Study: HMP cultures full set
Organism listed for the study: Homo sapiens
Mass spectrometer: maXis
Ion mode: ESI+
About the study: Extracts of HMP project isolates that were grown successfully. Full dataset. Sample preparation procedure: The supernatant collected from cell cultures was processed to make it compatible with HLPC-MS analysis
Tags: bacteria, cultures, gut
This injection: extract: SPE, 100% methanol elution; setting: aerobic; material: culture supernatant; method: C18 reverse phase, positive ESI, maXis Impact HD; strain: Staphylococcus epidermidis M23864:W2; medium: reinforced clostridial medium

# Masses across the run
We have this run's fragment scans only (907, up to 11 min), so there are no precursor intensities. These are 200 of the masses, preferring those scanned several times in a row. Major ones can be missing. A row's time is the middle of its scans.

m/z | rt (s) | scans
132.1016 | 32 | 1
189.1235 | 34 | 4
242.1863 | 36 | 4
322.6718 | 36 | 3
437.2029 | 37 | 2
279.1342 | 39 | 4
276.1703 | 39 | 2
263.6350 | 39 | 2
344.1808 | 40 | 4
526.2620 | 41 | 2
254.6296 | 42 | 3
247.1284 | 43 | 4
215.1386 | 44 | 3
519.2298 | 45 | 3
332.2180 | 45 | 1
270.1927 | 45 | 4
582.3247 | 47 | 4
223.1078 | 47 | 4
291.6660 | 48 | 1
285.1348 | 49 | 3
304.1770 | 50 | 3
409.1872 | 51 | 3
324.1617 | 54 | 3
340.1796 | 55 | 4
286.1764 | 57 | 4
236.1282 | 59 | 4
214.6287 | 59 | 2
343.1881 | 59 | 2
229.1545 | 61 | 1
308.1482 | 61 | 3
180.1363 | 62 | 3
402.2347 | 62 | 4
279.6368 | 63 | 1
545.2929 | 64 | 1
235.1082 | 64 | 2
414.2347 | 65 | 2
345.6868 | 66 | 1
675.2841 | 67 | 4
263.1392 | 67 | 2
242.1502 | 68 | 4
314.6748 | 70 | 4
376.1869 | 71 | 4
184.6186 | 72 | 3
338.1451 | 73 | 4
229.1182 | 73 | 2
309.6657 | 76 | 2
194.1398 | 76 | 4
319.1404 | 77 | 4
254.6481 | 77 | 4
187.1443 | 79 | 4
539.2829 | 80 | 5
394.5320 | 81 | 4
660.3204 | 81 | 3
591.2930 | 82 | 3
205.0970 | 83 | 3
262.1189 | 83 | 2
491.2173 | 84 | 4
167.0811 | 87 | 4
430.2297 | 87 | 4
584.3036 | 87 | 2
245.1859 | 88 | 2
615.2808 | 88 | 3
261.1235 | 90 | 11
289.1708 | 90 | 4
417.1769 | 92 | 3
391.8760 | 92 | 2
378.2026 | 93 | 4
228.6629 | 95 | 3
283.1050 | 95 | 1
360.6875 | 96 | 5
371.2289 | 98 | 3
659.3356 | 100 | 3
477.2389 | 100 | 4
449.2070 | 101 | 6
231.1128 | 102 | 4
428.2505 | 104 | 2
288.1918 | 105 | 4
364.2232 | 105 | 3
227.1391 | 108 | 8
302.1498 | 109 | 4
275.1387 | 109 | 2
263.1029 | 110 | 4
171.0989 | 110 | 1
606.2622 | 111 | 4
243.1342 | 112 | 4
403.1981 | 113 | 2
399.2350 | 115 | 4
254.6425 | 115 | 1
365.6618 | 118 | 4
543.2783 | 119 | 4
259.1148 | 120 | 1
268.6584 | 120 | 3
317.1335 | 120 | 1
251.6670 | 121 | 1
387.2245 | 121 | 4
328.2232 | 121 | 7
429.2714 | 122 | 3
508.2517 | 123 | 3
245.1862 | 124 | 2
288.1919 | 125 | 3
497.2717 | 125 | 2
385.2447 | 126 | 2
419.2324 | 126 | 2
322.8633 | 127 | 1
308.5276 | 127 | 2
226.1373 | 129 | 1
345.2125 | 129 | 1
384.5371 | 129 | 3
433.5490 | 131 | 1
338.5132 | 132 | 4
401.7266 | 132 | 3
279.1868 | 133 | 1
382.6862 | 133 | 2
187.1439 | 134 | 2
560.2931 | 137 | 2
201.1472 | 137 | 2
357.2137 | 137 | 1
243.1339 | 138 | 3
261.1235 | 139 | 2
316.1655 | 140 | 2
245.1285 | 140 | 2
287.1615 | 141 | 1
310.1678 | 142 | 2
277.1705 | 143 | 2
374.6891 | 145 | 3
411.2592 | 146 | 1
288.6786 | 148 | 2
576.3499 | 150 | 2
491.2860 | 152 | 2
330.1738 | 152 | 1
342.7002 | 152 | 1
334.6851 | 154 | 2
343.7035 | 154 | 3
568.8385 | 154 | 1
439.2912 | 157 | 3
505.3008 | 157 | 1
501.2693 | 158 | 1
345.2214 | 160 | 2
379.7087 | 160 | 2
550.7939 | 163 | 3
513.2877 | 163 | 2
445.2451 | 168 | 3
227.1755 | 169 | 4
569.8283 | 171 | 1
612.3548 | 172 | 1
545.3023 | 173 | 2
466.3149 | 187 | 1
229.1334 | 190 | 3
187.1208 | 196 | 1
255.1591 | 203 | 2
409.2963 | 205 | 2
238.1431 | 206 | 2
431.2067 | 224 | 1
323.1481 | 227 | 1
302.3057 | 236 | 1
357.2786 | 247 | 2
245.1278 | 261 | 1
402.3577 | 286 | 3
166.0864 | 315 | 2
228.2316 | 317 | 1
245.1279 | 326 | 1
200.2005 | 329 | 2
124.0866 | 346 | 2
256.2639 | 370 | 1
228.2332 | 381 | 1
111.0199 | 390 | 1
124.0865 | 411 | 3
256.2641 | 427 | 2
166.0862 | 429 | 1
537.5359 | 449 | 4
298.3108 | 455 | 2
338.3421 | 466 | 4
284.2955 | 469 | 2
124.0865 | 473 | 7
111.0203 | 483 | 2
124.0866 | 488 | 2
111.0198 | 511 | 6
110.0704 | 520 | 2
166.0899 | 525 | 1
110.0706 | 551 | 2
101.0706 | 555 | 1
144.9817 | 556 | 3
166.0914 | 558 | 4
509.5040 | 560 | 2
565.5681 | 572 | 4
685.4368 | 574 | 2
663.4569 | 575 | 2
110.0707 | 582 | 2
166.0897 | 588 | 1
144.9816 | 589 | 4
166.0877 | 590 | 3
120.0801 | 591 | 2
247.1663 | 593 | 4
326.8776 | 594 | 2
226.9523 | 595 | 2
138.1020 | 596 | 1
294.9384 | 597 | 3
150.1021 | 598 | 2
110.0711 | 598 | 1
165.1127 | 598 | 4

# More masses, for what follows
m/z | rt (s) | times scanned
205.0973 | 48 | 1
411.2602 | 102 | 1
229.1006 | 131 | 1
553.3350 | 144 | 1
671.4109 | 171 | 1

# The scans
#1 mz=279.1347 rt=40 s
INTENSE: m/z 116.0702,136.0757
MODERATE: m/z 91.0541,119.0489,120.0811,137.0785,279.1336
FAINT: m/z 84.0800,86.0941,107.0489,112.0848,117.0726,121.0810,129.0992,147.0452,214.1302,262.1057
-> C14H18N2O4, seen as [M+H]+. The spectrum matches tyrosyl-proline, NC(Cc1ccc(O)cc1)C(=O)N1CCCC1C(=O)O (MSI level 2). (Organic acids and derivatives / Carboxylic acids and derivatives).
Peaks: 279.1336: precursor | 262.1057: C14H16NO4+ (loss of NH3) | 136.0757: C8H10NO+ tyrosine immonium | 119.0489: C8H7O+ | 116.0702: C5H10NO2+ (*N1CCCC1C(=O)O) | 91.0541: C7H7+ benzyl/tropylium | 84.0800: C5H10N+

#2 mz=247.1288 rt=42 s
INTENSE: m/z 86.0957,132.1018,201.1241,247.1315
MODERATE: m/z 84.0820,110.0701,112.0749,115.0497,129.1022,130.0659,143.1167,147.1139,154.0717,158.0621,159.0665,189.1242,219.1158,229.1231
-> Formula C10H18N2O5, ion [M+H]+. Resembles aspartylleucine (CC(C)CC(NC(=O)C(N)CC(=O)O)C(=O)O) but not peak for peak; possibly an isomer. (Organic acids and derivatives / Carboxylic acids and derivatives).
Peaks: 201.1241: C9H17N2O3+ (loss of CH2O2) | 189.1242: C8H17N2O3+ (loss of C2H2O2) | 143.1167: C7H15N2O+ | 132.1018: C6H14NO2+ | 115.0497: C4H7N2O2+ | 86.0957: C5H12N+

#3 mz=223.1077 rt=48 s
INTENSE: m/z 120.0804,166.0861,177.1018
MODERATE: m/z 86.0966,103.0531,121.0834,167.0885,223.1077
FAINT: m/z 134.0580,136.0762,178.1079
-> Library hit: Glycyl-L-phenylalanine; C11H14N2O3; [M+H]+; NCC(=O)NC(Cc1ccccc1)C(=O)O. Compound class: Organic acids and derivatives / Carboxylic acids and derivatives.
Peaks: 223.1077: precursor | 177.1018: C10H13N2O+ (loss of CH2O2) | 166.0861: C9H12NO2+ (*NC(Cc1ccccc1)C(=O)O) | 103.0531: C8H7+

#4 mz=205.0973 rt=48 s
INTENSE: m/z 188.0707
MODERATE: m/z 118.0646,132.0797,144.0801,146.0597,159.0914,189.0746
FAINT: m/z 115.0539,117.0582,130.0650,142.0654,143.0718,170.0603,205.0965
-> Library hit: Tryptophan; C11H12N2O2; [M+H]+; NC(Cc1c[nH]c2ccccc12)C(=O)O. Could also be O=C(O)CNCc1c[nH]c2ccccc12.
Peaks: 205.0965: precursor | 188.0707: C11H10NO2+ (loss of NH3) | 170.0603: C11H8NO+ (loss of H2O + NH3) | 159.0914: C10H11N2+ (loss of CH2O2) | 146.0597: C9H8NO+ (loss of C2H5NO) | 144.0801: C10H10N+ (loss of CH3NO2) | 142.0654: C10H8N+ (loss of CH5NO2) | 132.0797: C9H10N+ (loss of C2H3NO2) | 130.0650: C9H8N+ (loss of C2H5NO2) | 118.0646: C8H8N+ (loss of C3H5NO2) | 115.0539: C9H7+ (loss of C2H6N2O2)

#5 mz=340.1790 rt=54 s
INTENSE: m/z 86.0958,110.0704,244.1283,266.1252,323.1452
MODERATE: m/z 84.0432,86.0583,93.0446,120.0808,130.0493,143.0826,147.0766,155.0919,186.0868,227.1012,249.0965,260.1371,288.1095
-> [M+H]+ of C18H21N5O2; probably Alogliptin, Cn1c(=O)cc(N2CCCC(N)C2)n(Cc2ccccc2C#N)c1=O or a near isomer. This scan alone may not settle the call. Estimated probability 0.71.
Peaks: 260.1371: C14H18N3O2+ (loss of C4H4N2) | 155.0919: C6H11N4O+ | 110.0704: C5H8N3+ | 93.0446: C5H5N2+ | 86.0958: C5H12N+
Structure candidates for C18H21N5O2 [M+H]+, most likely first: Alogliptin, Cn1c(=O)cc(N2CCCC(N)C2)n(Cc2ccccc2C#N)c1=O: 44% | something else: 56%

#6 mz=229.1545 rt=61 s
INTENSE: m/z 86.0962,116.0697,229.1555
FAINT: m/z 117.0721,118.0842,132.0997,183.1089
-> Tentatively H-Ile-Pro-OH, CCC(C)C(N)C(=O)N1CCCC1C(=O)O or a related isomer (C11H20N2O3, [M+H]+). Estimated probability 0.51. Likely class: Carboxylic acids and derivatives.
Peaks: 229.1555: precursor | 116.0697: C5H10NO2+ | 86.0962: C5H12N+
Structure candidates for C11H20N2O3 [M+H]+, most likely first: H-Ile-Pro-OH, CCC(C)C(N)C(=O)N1CCCC1C(=O)O: 9% | Leucylproline, CC(C)CC(N)C(=O)N1CCCC1C(=O)O: 9% | something else: 82%

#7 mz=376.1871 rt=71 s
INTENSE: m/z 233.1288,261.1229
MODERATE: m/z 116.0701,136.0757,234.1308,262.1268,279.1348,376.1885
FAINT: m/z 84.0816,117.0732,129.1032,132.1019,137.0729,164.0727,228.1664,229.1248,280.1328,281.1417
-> [M+H]+ of C19H25N3O5; probably Pro-Tyr-Pro, O=C(NC(Cc1ccc(O)cc1)C(=O)N1CCCC1C(=O)O)C1CCCN1 or a near isomer. Estimated probability 0.73.
Peaks: 376.1885: precursor | 279.1348: C14H19N2O4+ (loss of C5H7NO) | 261.1229: C14H17N2O3+ | 233.1288: C13H17N2O2+ | 136.0757: C8H10NO+ | 116.0701: C5H10NO2+

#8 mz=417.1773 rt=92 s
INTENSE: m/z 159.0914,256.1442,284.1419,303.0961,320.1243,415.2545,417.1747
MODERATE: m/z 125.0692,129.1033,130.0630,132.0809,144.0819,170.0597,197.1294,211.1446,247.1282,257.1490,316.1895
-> [M+H]+ of C20H24N4O6; probably O=C(O)CC(NC(=O)C(Cc1c[nH]c2ccccc12)NC(=O)C1CCCN1)C(=O)O or a near isomer. Estimated probability 0.77.
Peaks: 417.1747: precursor | 320.1243: C15H18N3O5+ (loss of C5H7NO) | 316.1895: C17H24N4O2+• | 303.0961: C15H15N2O5+ | 284.1419: C18H20O3+• | 256.1442: C15H18N3O+ | 247.1282: C10H19N2O5+ | 211.1446: C11H19N2O2+ | 197.1294: C10H17N2O2+ | 170.0597: C11H8NO+ | 159.0914: C10H11N2+ | 132.0809: C9H10N+

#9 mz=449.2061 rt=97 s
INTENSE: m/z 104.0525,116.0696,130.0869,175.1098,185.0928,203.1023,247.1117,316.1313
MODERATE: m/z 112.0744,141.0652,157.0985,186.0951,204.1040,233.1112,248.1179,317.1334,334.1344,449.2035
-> [M+H]+ of C18H32N4O7S; probably CSCCC(NC(=O)C(NC(=O)C(N)C(C)O)C(C)O)C(=O)N1CCCC1C(=O)O or a near isomer. Estimated probability 0.76. Likely class: Carboxylic acids and derivatives.
Peaks: 449.2035: precursor | 316.1313: C13H22N3O4S+ | 247.1117: C10H19N2O3S+ | 203.1023: C8H15N2O4+ | 185.0928: C8H13N2O3+ | 175.1098: C10H13N3+• | 141.0652: C6H9N2O2+ | 130.0869: C6H12NO2+ | 116.0696: C5H10NO2+ | 112.0744: C6H10NO+ | 104.0525: C4H10NS+

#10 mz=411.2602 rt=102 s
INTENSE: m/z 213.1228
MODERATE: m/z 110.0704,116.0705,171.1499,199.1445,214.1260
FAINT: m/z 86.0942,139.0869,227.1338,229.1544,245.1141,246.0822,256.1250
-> [M+H]+ of C20H34N4O5; probably CC(C)C(N)C(=O)NC(C(=O)N1CCCC1C(=O)N1CCCC1C(=O)O)C(C)C or a near isomer. Estimated probability 0.75. Likely class: Polypeptides.
Peaks: 229.1544: C11H21N2O3+ | 213.1228: C10H17N2O3+ | 199.1445: C10H19N2O2+ | 171.1499: C9H19N2O+ | 116.0705: C5H10NO2+ | 110.0704: C5H8N3+

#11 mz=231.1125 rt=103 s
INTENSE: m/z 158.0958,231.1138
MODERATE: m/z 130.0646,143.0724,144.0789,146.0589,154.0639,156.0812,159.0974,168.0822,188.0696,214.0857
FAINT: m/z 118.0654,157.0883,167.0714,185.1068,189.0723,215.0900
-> [M+H]+, C13H14N2O2, CC1NC(C(=O)O)Cc2c1[nH]c1ccccc21, Tetrahydroharman-3-carboxylic acid [level 2].
Peaks: 231.1138: precursor | 214.0857: C13H12NO2+ (loss of NH3) | 188.0696: C11H10NO2+ (loss of C2H5N) | 185.1068: C12H13N2+ (loss of CH2O2) | 158.0958: C11H12N+ (loss of C2H3NO2) | 156.0812: C11H10N+ (loss of C2H5NO2) | 154.0639: C11H8N+ (loss of C2H7NO2) | 146.0589: C9H8NO+ (loss of C4H7NO) | 143.0724: C10H9N+• | 130.0646: C9H8N+ indolylmethyl (quinolinium) | 118.0654: C8H8N+

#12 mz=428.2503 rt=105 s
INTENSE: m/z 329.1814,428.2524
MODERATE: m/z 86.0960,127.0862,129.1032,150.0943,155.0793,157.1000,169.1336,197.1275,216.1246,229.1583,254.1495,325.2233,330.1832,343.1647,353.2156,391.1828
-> Tentatively CC(C)C(N)C(=O)N1CCCC1C(=O)NCC(=O)NC(C(=O)NCC(=O)O)C(C)C or a related isomer (C19H33N5O6, [M+H]+). Estimated probability 0.70.
Peaks: 428.2524: precursor | 353.2156: C17H29N4O4+ (loss of C2H5NO2) | 329.1814: C14H25N4O5+ (loss of C5H9NO) | 325.2233: C16H29N4O3+ | 254.1495: C12H20N3O3+ | 229.1583: C16H21O+ | 216.1246: C11H14N5+ | 197.1275: C10H17N2O2+ | 169.1336: C9H17N2O+ | 157.1000: C12H13+ | 155.0793: C5H9N5O+• | 127.0862: C6H11N2O+ | 86.0960: C5H12N+

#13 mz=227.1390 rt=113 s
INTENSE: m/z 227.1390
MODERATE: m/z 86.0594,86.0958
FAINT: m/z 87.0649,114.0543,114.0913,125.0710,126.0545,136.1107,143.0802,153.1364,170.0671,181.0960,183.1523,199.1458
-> Neutral formula C11H18N2O3 ([M+H]+); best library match cyclo(L-Leu-L-4-Hyp), SMILES O=C1C(CC(C)C)NC(=O)C2CC(O)CN12. A positional isomer or stereoisomer could give the same spectrum. (Organic acids and derivatives / Carboxylic acids and derivatives).
Peaks: 227.1390: precursor | 143.0802: C6H11N2O2+ (loss of C5H8O) | 136.1107: C9H14N+ (loss of C2H5NO3) | 114.0913: C6H12NO+ | 114.0543: C5H8NO2+ | 86.0958: C5H12N+ | 86.0594: C4H8NO+

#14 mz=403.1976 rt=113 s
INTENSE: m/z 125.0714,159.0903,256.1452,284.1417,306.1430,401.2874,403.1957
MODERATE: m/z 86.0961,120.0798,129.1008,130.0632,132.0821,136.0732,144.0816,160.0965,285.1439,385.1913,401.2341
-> Tentatively CC(O)C(NC(=O)C(Cc1c[nH]c2ccccc12)NC(=O)C1CCCN1)C(=O)O or a related isomer (C20H26N4O5, [M+H]+). Estimated probability 0.62. Likely class: Carboxylic acids and derivatives.
Peaks: 403.1957: precursor | 306.1430: C15H20N3O4+ (loss of C5H7NO) | 284.1417: C18H20O3+• | 159.0903: C10H11N2+ | 144.0816: C10H10N+ | 125.0714: C6H9N2O+ | 86.0961: C5H12N+

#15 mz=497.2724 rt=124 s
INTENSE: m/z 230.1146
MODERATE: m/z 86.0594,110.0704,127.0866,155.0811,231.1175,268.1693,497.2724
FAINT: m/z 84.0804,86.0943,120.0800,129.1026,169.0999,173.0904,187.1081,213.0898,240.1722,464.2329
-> Tentatively CCC(C)C(NC(=O)C1CCCN1C(=O)CN)C(=O)N1CCCC1C(=O)NC(CC(N)=O)C(=O)O or a related isomer (C22H36N6O7, [M+H]+). Estimated probability 0.52. Likely class: Polypeptides.
Peaks: 497.2724: precursor | 268.1693: C18H22NO+ | 213.0898: C14H13O2+ | 155.0811: C7H11N2O2+ | 127.0866: C6H11N2O+ | 110.0704: C5H8N3+ | 86.0594: C4H8NO+ | 84.0804: C5H10N+

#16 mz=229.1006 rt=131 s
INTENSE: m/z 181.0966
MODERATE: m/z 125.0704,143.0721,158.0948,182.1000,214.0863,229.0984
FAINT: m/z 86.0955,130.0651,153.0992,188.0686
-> Tentatively cyclo(methionylpropyl), CSCCC1NC(=O)C2CCCN2C1=O or a related isomer (C10H16N2O2S, [M+H]+). Estimated probability 0.58.
Peaks: 229.0984: precursor | 181.0966: C9H13N2O2+ (loss of CH4S) | 125.0704: C6H9N2O+

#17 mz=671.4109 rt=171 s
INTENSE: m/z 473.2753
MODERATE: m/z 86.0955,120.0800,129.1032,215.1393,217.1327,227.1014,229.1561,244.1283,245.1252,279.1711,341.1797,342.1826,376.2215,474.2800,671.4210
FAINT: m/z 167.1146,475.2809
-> Tentatively CC(C)CC(NC(=O)C(Cc1ccccc1)NC(=O)C1CCCN1C(=O)C1CCCN1C(=O)C(NC(=O)C(N)C(C)C)C(C)C)C(=O)O or a related isomer (C35H54N6O7, [M+H]+). Estimated probability 0.53. Likely class: Polypeptides.
Peaks: 473.2753: C25H37N4O5+ | 376.2215: C20H30N3O4+ | 341.1797: C15H25N4O5+ | 279.1711: C15H23N2O3+ | 244.1283: C10H18N3O4+ | 229.1561: C14H19N3+• | 227.1014: C10H15N2O4+ | 217.1327: C13H17N2O+ | 215.1393: C10H19N2O3+ | 167.1146: C4H15N4O3+ | 86.0955: C5H12N+

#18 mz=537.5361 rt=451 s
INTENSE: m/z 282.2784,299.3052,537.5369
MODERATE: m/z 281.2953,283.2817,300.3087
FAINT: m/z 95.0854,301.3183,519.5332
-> Tentatively N-[2-(hexadecanoylamino)ethyl]hexadecanamide, CCCCCCCCCCCCCCCC(=O)NCCNC(=O)CCCCCCCCCCCCCCC or a related isomer (C34H68N2O2, [M+H]+). Estimated probability 0.67. Likely class: Fatty Acyls.
Peaks: 537.5369: precursor | 299.3052: C18H39N2O+ | 282.2784: C18H36NO+ | 281.2953: C18H37N2+

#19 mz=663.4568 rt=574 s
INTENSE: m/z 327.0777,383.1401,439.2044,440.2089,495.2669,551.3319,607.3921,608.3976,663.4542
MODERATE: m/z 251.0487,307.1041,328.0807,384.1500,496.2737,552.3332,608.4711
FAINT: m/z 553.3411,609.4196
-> C42H63O4P, [M+H]+: Tris(2,4-di-tert-butylphenyl)phosphate or an isomer (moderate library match). CC(C)(C)c1ccc(OP(=O)(Oc2ccc(C(C)(C)C)cc2C(C)(C)C)Oc2ccc(C(C)(C)C)cc2C(C)(C)C)c(C(C)(C)C)c1. (Organic acids and derivatives > Organic phosphoric acids and derivatives).
Peaks: 663.4542: precursor | 607.3921: C38H56O4P+ (loss of C4H8) | 552.3332: C34H49O4P+• | 496.2737: C30H41O4P+• | 495.2669: C30H40O4P+ | 439.2044: C26H32O4P+ | 384.1500: C22H25O4P+• | 383.1401: C22H24O4P+

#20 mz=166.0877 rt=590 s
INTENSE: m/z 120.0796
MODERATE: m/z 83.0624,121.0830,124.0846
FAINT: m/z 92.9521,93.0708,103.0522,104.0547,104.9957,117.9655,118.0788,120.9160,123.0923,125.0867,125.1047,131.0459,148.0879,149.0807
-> [M+H]+ of C9H11NO2, probably Phenylalanine, NC(Cc1ccccc1)C(=O)O. Estimated probability 0.88. Likely class: Carboxylic acids and derivatives.
Peaks: 93.0708: C7H9+ (*Cc1ccccc1)
Structure candidates for C9H11NO2 [M+H]+, most likely first: Phenylalanine, NC(Cc1ccccc1)C(=O)O: 88% | something else: 12%

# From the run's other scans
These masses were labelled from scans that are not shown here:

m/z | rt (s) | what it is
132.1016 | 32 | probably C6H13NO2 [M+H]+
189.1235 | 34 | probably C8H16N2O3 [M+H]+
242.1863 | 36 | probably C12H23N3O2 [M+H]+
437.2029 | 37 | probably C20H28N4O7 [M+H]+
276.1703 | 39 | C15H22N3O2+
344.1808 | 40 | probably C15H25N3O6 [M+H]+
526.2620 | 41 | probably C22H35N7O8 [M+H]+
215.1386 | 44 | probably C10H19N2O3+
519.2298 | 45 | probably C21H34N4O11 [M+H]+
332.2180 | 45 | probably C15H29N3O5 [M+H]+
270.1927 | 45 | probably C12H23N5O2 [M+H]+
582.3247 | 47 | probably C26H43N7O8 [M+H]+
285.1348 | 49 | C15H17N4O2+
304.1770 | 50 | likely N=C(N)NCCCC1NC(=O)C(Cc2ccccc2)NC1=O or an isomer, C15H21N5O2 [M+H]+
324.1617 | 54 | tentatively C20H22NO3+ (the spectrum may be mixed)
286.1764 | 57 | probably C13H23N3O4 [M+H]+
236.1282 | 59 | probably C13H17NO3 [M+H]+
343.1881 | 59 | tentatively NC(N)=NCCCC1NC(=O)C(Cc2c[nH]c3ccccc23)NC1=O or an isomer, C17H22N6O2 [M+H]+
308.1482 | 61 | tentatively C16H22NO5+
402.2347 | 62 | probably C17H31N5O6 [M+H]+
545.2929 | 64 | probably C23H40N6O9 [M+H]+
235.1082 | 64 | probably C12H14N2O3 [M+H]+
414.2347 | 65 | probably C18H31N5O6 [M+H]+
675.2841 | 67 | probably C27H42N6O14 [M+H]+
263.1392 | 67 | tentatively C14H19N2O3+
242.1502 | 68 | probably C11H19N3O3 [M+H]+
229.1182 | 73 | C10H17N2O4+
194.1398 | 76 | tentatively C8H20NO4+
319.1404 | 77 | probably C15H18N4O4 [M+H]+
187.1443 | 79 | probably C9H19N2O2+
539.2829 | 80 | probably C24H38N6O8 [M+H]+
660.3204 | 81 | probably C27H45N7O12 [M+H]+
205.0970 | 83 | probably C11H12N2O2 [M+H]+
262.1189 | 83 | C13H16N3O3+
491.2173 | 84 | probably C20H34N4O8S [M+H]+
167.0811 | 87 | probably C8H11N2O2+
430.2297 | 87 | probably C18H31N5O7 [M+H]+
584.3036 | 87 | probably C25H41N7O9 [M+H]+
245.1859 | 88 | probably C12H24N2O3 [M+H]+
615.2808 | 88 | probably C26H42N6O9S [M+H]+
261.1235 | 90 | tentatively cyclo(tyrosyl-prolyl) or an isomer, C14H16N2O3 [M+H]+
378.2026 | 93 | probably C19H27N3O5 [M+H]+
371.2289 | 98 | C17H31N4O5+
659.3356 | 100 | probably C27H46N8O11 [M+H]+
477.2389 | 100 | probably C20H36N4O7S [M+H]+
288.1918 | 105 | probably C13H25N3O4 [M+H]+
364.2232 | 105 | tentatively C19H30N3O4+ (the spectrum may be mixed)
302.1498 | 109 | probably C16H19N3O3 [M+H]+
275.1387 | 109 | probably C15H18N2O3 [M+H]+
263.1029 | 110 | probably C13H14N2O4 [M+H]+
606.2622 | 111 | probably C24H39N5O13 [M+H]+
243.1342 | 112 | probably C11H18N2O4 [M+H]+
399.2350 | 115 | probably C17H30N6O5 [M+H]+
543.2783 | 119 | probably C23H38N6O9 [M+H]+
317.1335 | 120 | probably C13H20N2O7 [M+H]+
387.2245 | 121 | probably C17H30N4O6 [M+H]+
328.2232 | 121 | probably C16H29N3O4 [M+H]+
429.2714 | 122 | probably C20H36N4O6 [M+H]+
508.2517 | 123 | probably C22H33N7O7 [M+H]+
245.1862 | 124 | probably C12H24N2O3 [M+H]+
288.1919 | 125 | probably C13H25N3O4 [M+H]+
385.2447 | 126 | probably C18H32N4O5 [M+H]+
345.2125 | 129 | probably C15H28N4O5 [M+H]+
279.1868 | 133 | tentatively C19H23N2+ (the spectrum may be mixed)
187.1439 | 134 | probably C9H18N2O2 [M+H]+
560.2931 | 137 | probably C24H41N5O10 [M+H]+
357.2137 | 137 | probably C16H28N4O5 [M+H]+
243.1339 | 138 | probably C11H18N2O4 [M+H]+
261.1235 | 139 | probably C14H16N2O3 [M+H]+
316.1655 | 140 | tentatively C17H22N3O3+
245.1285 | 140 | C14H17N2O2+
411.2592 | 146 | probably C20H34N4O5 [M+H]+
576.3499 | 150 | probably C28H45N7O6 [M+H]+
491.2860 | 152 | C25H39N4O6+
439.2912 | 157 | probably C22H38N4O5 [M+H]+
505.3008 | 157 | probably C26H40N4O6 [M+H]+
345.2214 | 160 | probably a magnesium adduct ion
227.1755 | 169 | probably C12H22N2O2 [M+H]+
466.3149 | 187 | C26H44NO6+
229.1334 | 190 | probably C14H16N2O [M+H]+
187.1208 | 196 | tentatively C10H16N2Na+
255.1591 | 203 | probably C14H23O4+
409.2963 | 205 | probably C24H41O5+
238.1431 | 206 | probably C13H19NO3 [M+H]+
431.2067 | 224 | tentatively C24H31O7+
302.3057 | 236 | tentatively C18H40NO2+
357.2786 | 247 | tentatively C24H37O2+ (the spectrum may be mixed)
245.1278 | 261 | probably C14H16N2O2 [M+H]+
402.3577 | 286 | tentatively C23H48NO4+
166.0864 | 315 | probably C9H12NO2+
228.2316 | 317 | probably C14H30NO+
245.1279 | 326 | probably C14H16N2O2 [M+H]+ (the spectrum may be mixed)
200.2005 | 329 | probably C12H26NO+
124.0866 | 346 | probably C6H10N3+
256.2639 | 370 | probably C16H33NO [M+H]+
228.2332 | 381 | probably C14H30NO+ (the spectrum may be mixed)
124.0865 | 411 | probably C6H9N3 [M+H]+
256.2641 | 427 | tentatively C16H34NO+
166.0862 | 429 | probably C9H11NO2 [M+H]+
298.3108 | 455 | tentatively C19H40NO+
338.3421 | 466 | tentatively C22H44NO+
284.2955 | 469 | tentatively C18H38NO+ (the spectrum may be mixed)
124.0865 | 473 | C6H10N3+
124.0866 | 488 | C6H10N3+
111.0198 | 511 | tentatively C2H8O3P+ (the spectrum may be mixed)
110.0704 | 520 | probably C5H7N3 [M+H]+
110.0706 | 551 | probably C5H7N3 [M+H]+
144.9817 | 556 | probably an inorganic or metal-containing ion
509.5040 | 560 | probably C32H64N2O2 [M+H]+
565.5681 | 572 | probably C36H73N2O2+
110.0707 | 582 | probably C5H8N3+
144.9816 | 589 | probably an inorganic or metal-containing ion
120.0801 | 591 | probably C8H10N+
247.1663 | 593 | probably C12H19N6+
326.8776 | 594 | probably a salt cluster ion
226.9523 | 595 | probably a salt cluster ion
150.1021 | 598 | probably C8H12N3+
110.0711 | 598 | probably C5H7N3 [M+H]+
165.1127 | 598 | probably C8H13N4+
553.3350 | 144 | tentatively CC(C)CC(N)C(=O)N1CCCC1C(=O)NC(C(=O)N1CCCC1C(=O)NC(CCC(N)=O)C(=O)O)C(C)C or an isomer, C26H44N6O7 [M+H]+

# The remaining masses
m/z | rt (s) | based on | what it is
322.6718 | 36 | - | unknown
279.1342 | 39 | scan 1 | putatively tyrosyl-proline, C14H18N2O4 [M+H]+
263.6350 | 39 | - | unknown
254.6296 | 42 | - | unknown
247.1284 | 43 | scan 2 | tentatively aspartylleucine or an isomer, C10H18N2O5 [M+H]+
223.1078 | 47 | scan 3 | putatively Glycyl-L-phenylalanine, C11H14N2O3 [M+H]+
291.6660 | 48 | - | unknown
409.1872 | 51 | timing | probably [2M+H]+ of the molecule that gives 205.0973 (putatively Tryptophan or an isomer)
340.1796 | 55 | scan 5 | likely Alogliptin or an isomer, C18H21N5O2 [M+H]+
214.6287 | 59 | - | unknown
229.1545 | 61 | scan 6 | tentatively H-Ile-Pro-OH or an isomer, C11H20N2O3 [M+H]+
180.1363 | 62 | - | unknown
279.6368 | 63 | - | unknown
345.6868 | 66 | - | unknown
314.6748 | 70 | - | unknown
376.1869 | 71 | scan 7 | likely Pro-Tyr-Pro or an isomer, C19H25N3O5 [M+H]+
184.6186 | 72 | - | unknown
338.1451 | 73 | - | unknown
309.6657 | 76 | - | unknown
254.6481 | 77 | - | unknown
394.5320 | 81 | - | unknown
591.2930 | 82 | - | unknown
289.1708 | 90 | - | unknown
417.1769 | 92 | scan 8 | likely O=C(O)CC(NC(=O)C(Cc1c[nH]c2ccccc12)NC(=O)C1CCCN1)C(=O)O or an isomer, C20H24N4O6 [M+H]+
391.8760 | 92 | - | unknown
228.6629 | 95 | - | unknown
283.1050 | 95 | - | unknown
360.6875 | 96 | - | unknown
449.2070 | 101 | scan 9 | likely CSCCC(NC(=O)C(NC(=O)C(N)C(C)O)C(C)O)C(=O)N1CCCC1C(=O)O or an isomer, C18H32N4O7S [M+H]+
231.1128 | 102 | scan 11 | putatively Tetrahydroharman-3-carboxylic acid, C13H14N2O2 [M+H]+
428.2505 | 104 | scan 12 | tentatively CC(C)C(N)C(=O)N1CCCC1C(=O)NCC(=O)NC(C(=O)NCC(=O)O)C(C)C or an isomer, C19H33N5O6 [M+H]+
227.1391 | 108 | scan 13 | putatively cyclo(L-Leu-L-4-Hyp) or an isomer, C11H18N2O3 [M+H]+
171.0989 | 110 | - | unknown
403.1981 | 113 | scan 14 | tentatively CC(O)C(NC(=O)C(Cc1c[nH]c2ccccc12)NC(=O)C1CCCN1)C(=O)O or an isomer, C20H26N4O5 [M+H]+
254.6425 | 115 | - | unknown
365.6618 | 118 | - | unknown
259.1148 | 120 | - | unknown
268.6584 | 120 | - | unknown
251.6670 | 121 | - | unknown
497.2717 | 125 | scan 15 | tentatively CCC(C)C(NC(=O)C1CCCN1C(=O)CN)C(=O)N1CCCC1C(=O)NC(CC(N)=O)C(=O)O or an isomer, C22H36N6O7 [M+H]+
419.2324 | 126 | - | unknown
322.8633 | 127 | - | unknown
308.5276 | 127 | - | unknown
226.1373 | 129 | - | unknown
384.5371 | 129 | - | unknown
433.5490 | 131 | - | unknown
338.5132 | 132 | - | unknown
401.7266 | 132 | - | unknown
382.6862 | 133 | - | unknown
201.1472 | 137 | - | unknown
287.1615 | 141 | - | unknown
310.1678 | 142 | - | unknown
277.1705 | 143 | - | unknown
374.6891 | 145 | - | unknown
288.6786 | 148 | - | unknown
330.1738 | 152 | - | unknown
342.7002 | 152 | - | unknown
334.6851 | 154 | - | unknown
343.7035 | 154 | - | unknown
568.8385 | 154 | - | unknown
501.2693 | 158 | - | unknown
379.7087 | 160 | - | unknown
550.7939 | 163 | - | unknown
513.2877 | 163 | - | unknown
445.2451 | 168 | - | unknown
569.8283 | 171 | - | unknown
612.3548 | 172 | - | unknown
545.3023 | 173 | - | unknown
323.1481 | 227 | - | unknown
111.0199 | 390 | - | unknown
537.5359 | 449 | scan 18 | tentatively N-[2-(hexadecanoylamino)ethyl]hexadecanamide or an isomer, C34H68N2O2 [M+H]+, usually a lab contaminant
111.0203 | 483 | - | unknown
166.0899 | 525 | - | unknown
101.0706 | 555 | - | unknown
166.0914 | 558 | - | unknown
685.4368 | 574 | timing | probably [M+Na]+ of the molecule that gives 663.4569 (tentatively Tris(2,4-di-tert-butylphenyl)phosphate or an isomer), usually a lab contaminant
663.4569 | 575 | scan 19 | tentatively Tris(2,4-di-tert-butylphenyl)phosphate or an isomer, C42H63O4P [M+H]+, usually a lab contaminant
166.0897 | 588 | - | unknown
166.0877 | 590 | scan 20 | likely Phenylalanine, C9H11NO2 [M+H]+
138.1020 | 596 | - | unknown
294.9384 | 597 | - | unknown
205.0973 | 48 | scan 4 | putatively Tryptophan or an isomer, C11H12N2O2 [M+H]+
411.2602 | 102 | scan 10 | likely CC(C)C(N)C(=O)NC(C(=O)N1CCCC1C(=O)N1CCCC1C(=O)O)C(C)C or an isomer, C20H34N4O5 [M+H]+
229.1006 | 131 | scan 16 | tentatively cyclo(methionylpropyl) or an isomer, C10H16N2O2S [M+H]+
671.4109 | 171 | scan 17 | tentatively CC(C)CC(NC(=O)C(Cc1ccccc1)NC(=O)C1CCCN1C(=O)C1CCCN1C(=O)C(NC(=O)C(N)C(C)C)C(C)C)C(=O)O or an isomer, C35H54N6O7 [M+H]+

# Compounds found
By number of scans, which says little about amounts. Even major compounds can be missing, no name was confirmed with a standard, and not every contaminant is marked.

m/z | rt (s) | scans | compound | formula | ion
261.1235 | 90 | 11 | tentatively cyclo(tyrosyl-prolyl) or an isomer | C14H16N2O3 | [M+H]+
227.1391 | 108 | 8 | putatively cyclo(L-Leu-L-4-Hyp) or an isomer | C11H18N2O3 | [M+H]+
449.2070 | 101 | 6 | likely CSCCC(NC(=O)C(NC(=O)C(N)C(C)O)C(C)O)C(=O)N1CCCC1C(=O)O or an isomer | C18H32N4O7S | [M+H]+
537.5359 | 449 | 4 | tentatively N-[2-(hexadecanoylamino)ethyl]hexadecanamide or an isomer, usually a lab contaminant | C34H68N2O2 | [M+H]+
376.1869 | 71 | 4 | likely Pro-Tyr-Pro or an isomer | C19H25N3O5 | [M+H]+
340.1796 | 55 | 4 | likely Alogliptin or an isomer | C18H21N5O2 | [M+H]+
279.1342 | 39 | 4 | putatively tyrosyl-proline | C14H18N2O4 | [M+H]+
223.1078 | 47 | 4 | putatively Glycyl-L-phenylalanine | C11H14N2O3 | [M+H]+
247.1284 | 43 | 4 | tentatively aspartylleucine or an isomer | C10H18N2O5 | [M+H]+
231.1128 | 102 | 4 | putatively Tetrahydroharman-3-carboxylic acid | C13H14N2O2 | [M+H]+
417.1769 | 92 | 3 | likely O=C(O)CC(NC(=O)C(Cc1c[nH]c2ccccc12)NC(=O)C1CCCN1)C(=O)O or an isomer | C20H24N4O6 | [M+H]+
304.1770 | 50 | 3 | likely N=C(N)NCCCC1NC(=O)C(Cc2ccccc2)NC1=O or an isomer | C15H21N5O2 | [M+H]+
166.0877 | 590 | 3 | likely Phenylalanine | C9H11NO2 | [M+H]+
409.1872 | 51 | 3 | putatively Tryptophan or an isomer | C11H12N2O2 | probably [2M+H]+
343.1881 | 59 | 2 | tentatively NC(N)=NCCCC1NC(=O)C(Cc2c[nH]c3ccccc23)NC1=O or an isomer | C17H22N6O2 | [M+H]+
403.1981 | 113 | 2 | tentatively CC(O)C(NC(=O)C(Cc1c[nH]c2ccccc12)NC(=O)C1CCCN1)C(=O)O or an isomer | C20H26N4O5 | [M+H]+
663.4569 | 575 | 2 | tentatively Tris(2,4-di-tert-butylphenyl)phosphate or an isomer, usually a lab contaminant | C42H63O4P | [M+H]+
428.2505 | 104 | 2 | tentatively CC(C)C(N)C(=O)N1CCCC1C(=O)NCC(=O)NC(C(=O)NCC(=O)O)C(C)C or an isomer | C19H33N5O6 | [M+H]+
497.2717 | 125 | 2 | tentatively CCC(C)C(NC(=O)C1CCCN1C(=O)CN)C(=O)N1CCCC1C(=O)NC(CC(N)=O)C(=O)O or an isomer | C22H36N6O7 | [M+H]+
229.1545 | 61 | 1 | tentatively H-Ile-Pro-OH or an isomer | C11H20N2O3 | [M+H]+
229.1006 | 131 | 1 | tentatively cyclo(methionylpropyl) or an isomer | C10H16N2O2S | [M+H]+
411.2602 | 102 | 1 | likely CC(C)C(N)C(=O)NC(C(=O)N1CCCC1C(=O)N1CCCC1C(=O)O)C(C)C or an isomer | C20H34N4O5 | [M+H]+
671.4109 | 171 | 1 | tentatively CC(C)CC(NC(=O)C(Cc1ccccc1)NC(=O)C1CCCN1C(=O)C1CCCN1C(=O)C(NC(=O)C(N)C(C)C)C(C)C)C(=O)O or an isomer | C35H54N6O7 | [M+H]+
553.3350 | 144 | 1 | tentatively CC(C)CC(N)C(=O)N1CCCC1C(=O)NC(C(=O)N1CCCC1C(=O)NC(CCC(N)=O)C(=O)O)C(C)C or an isomer | C26H44N6O7 | [M+H]+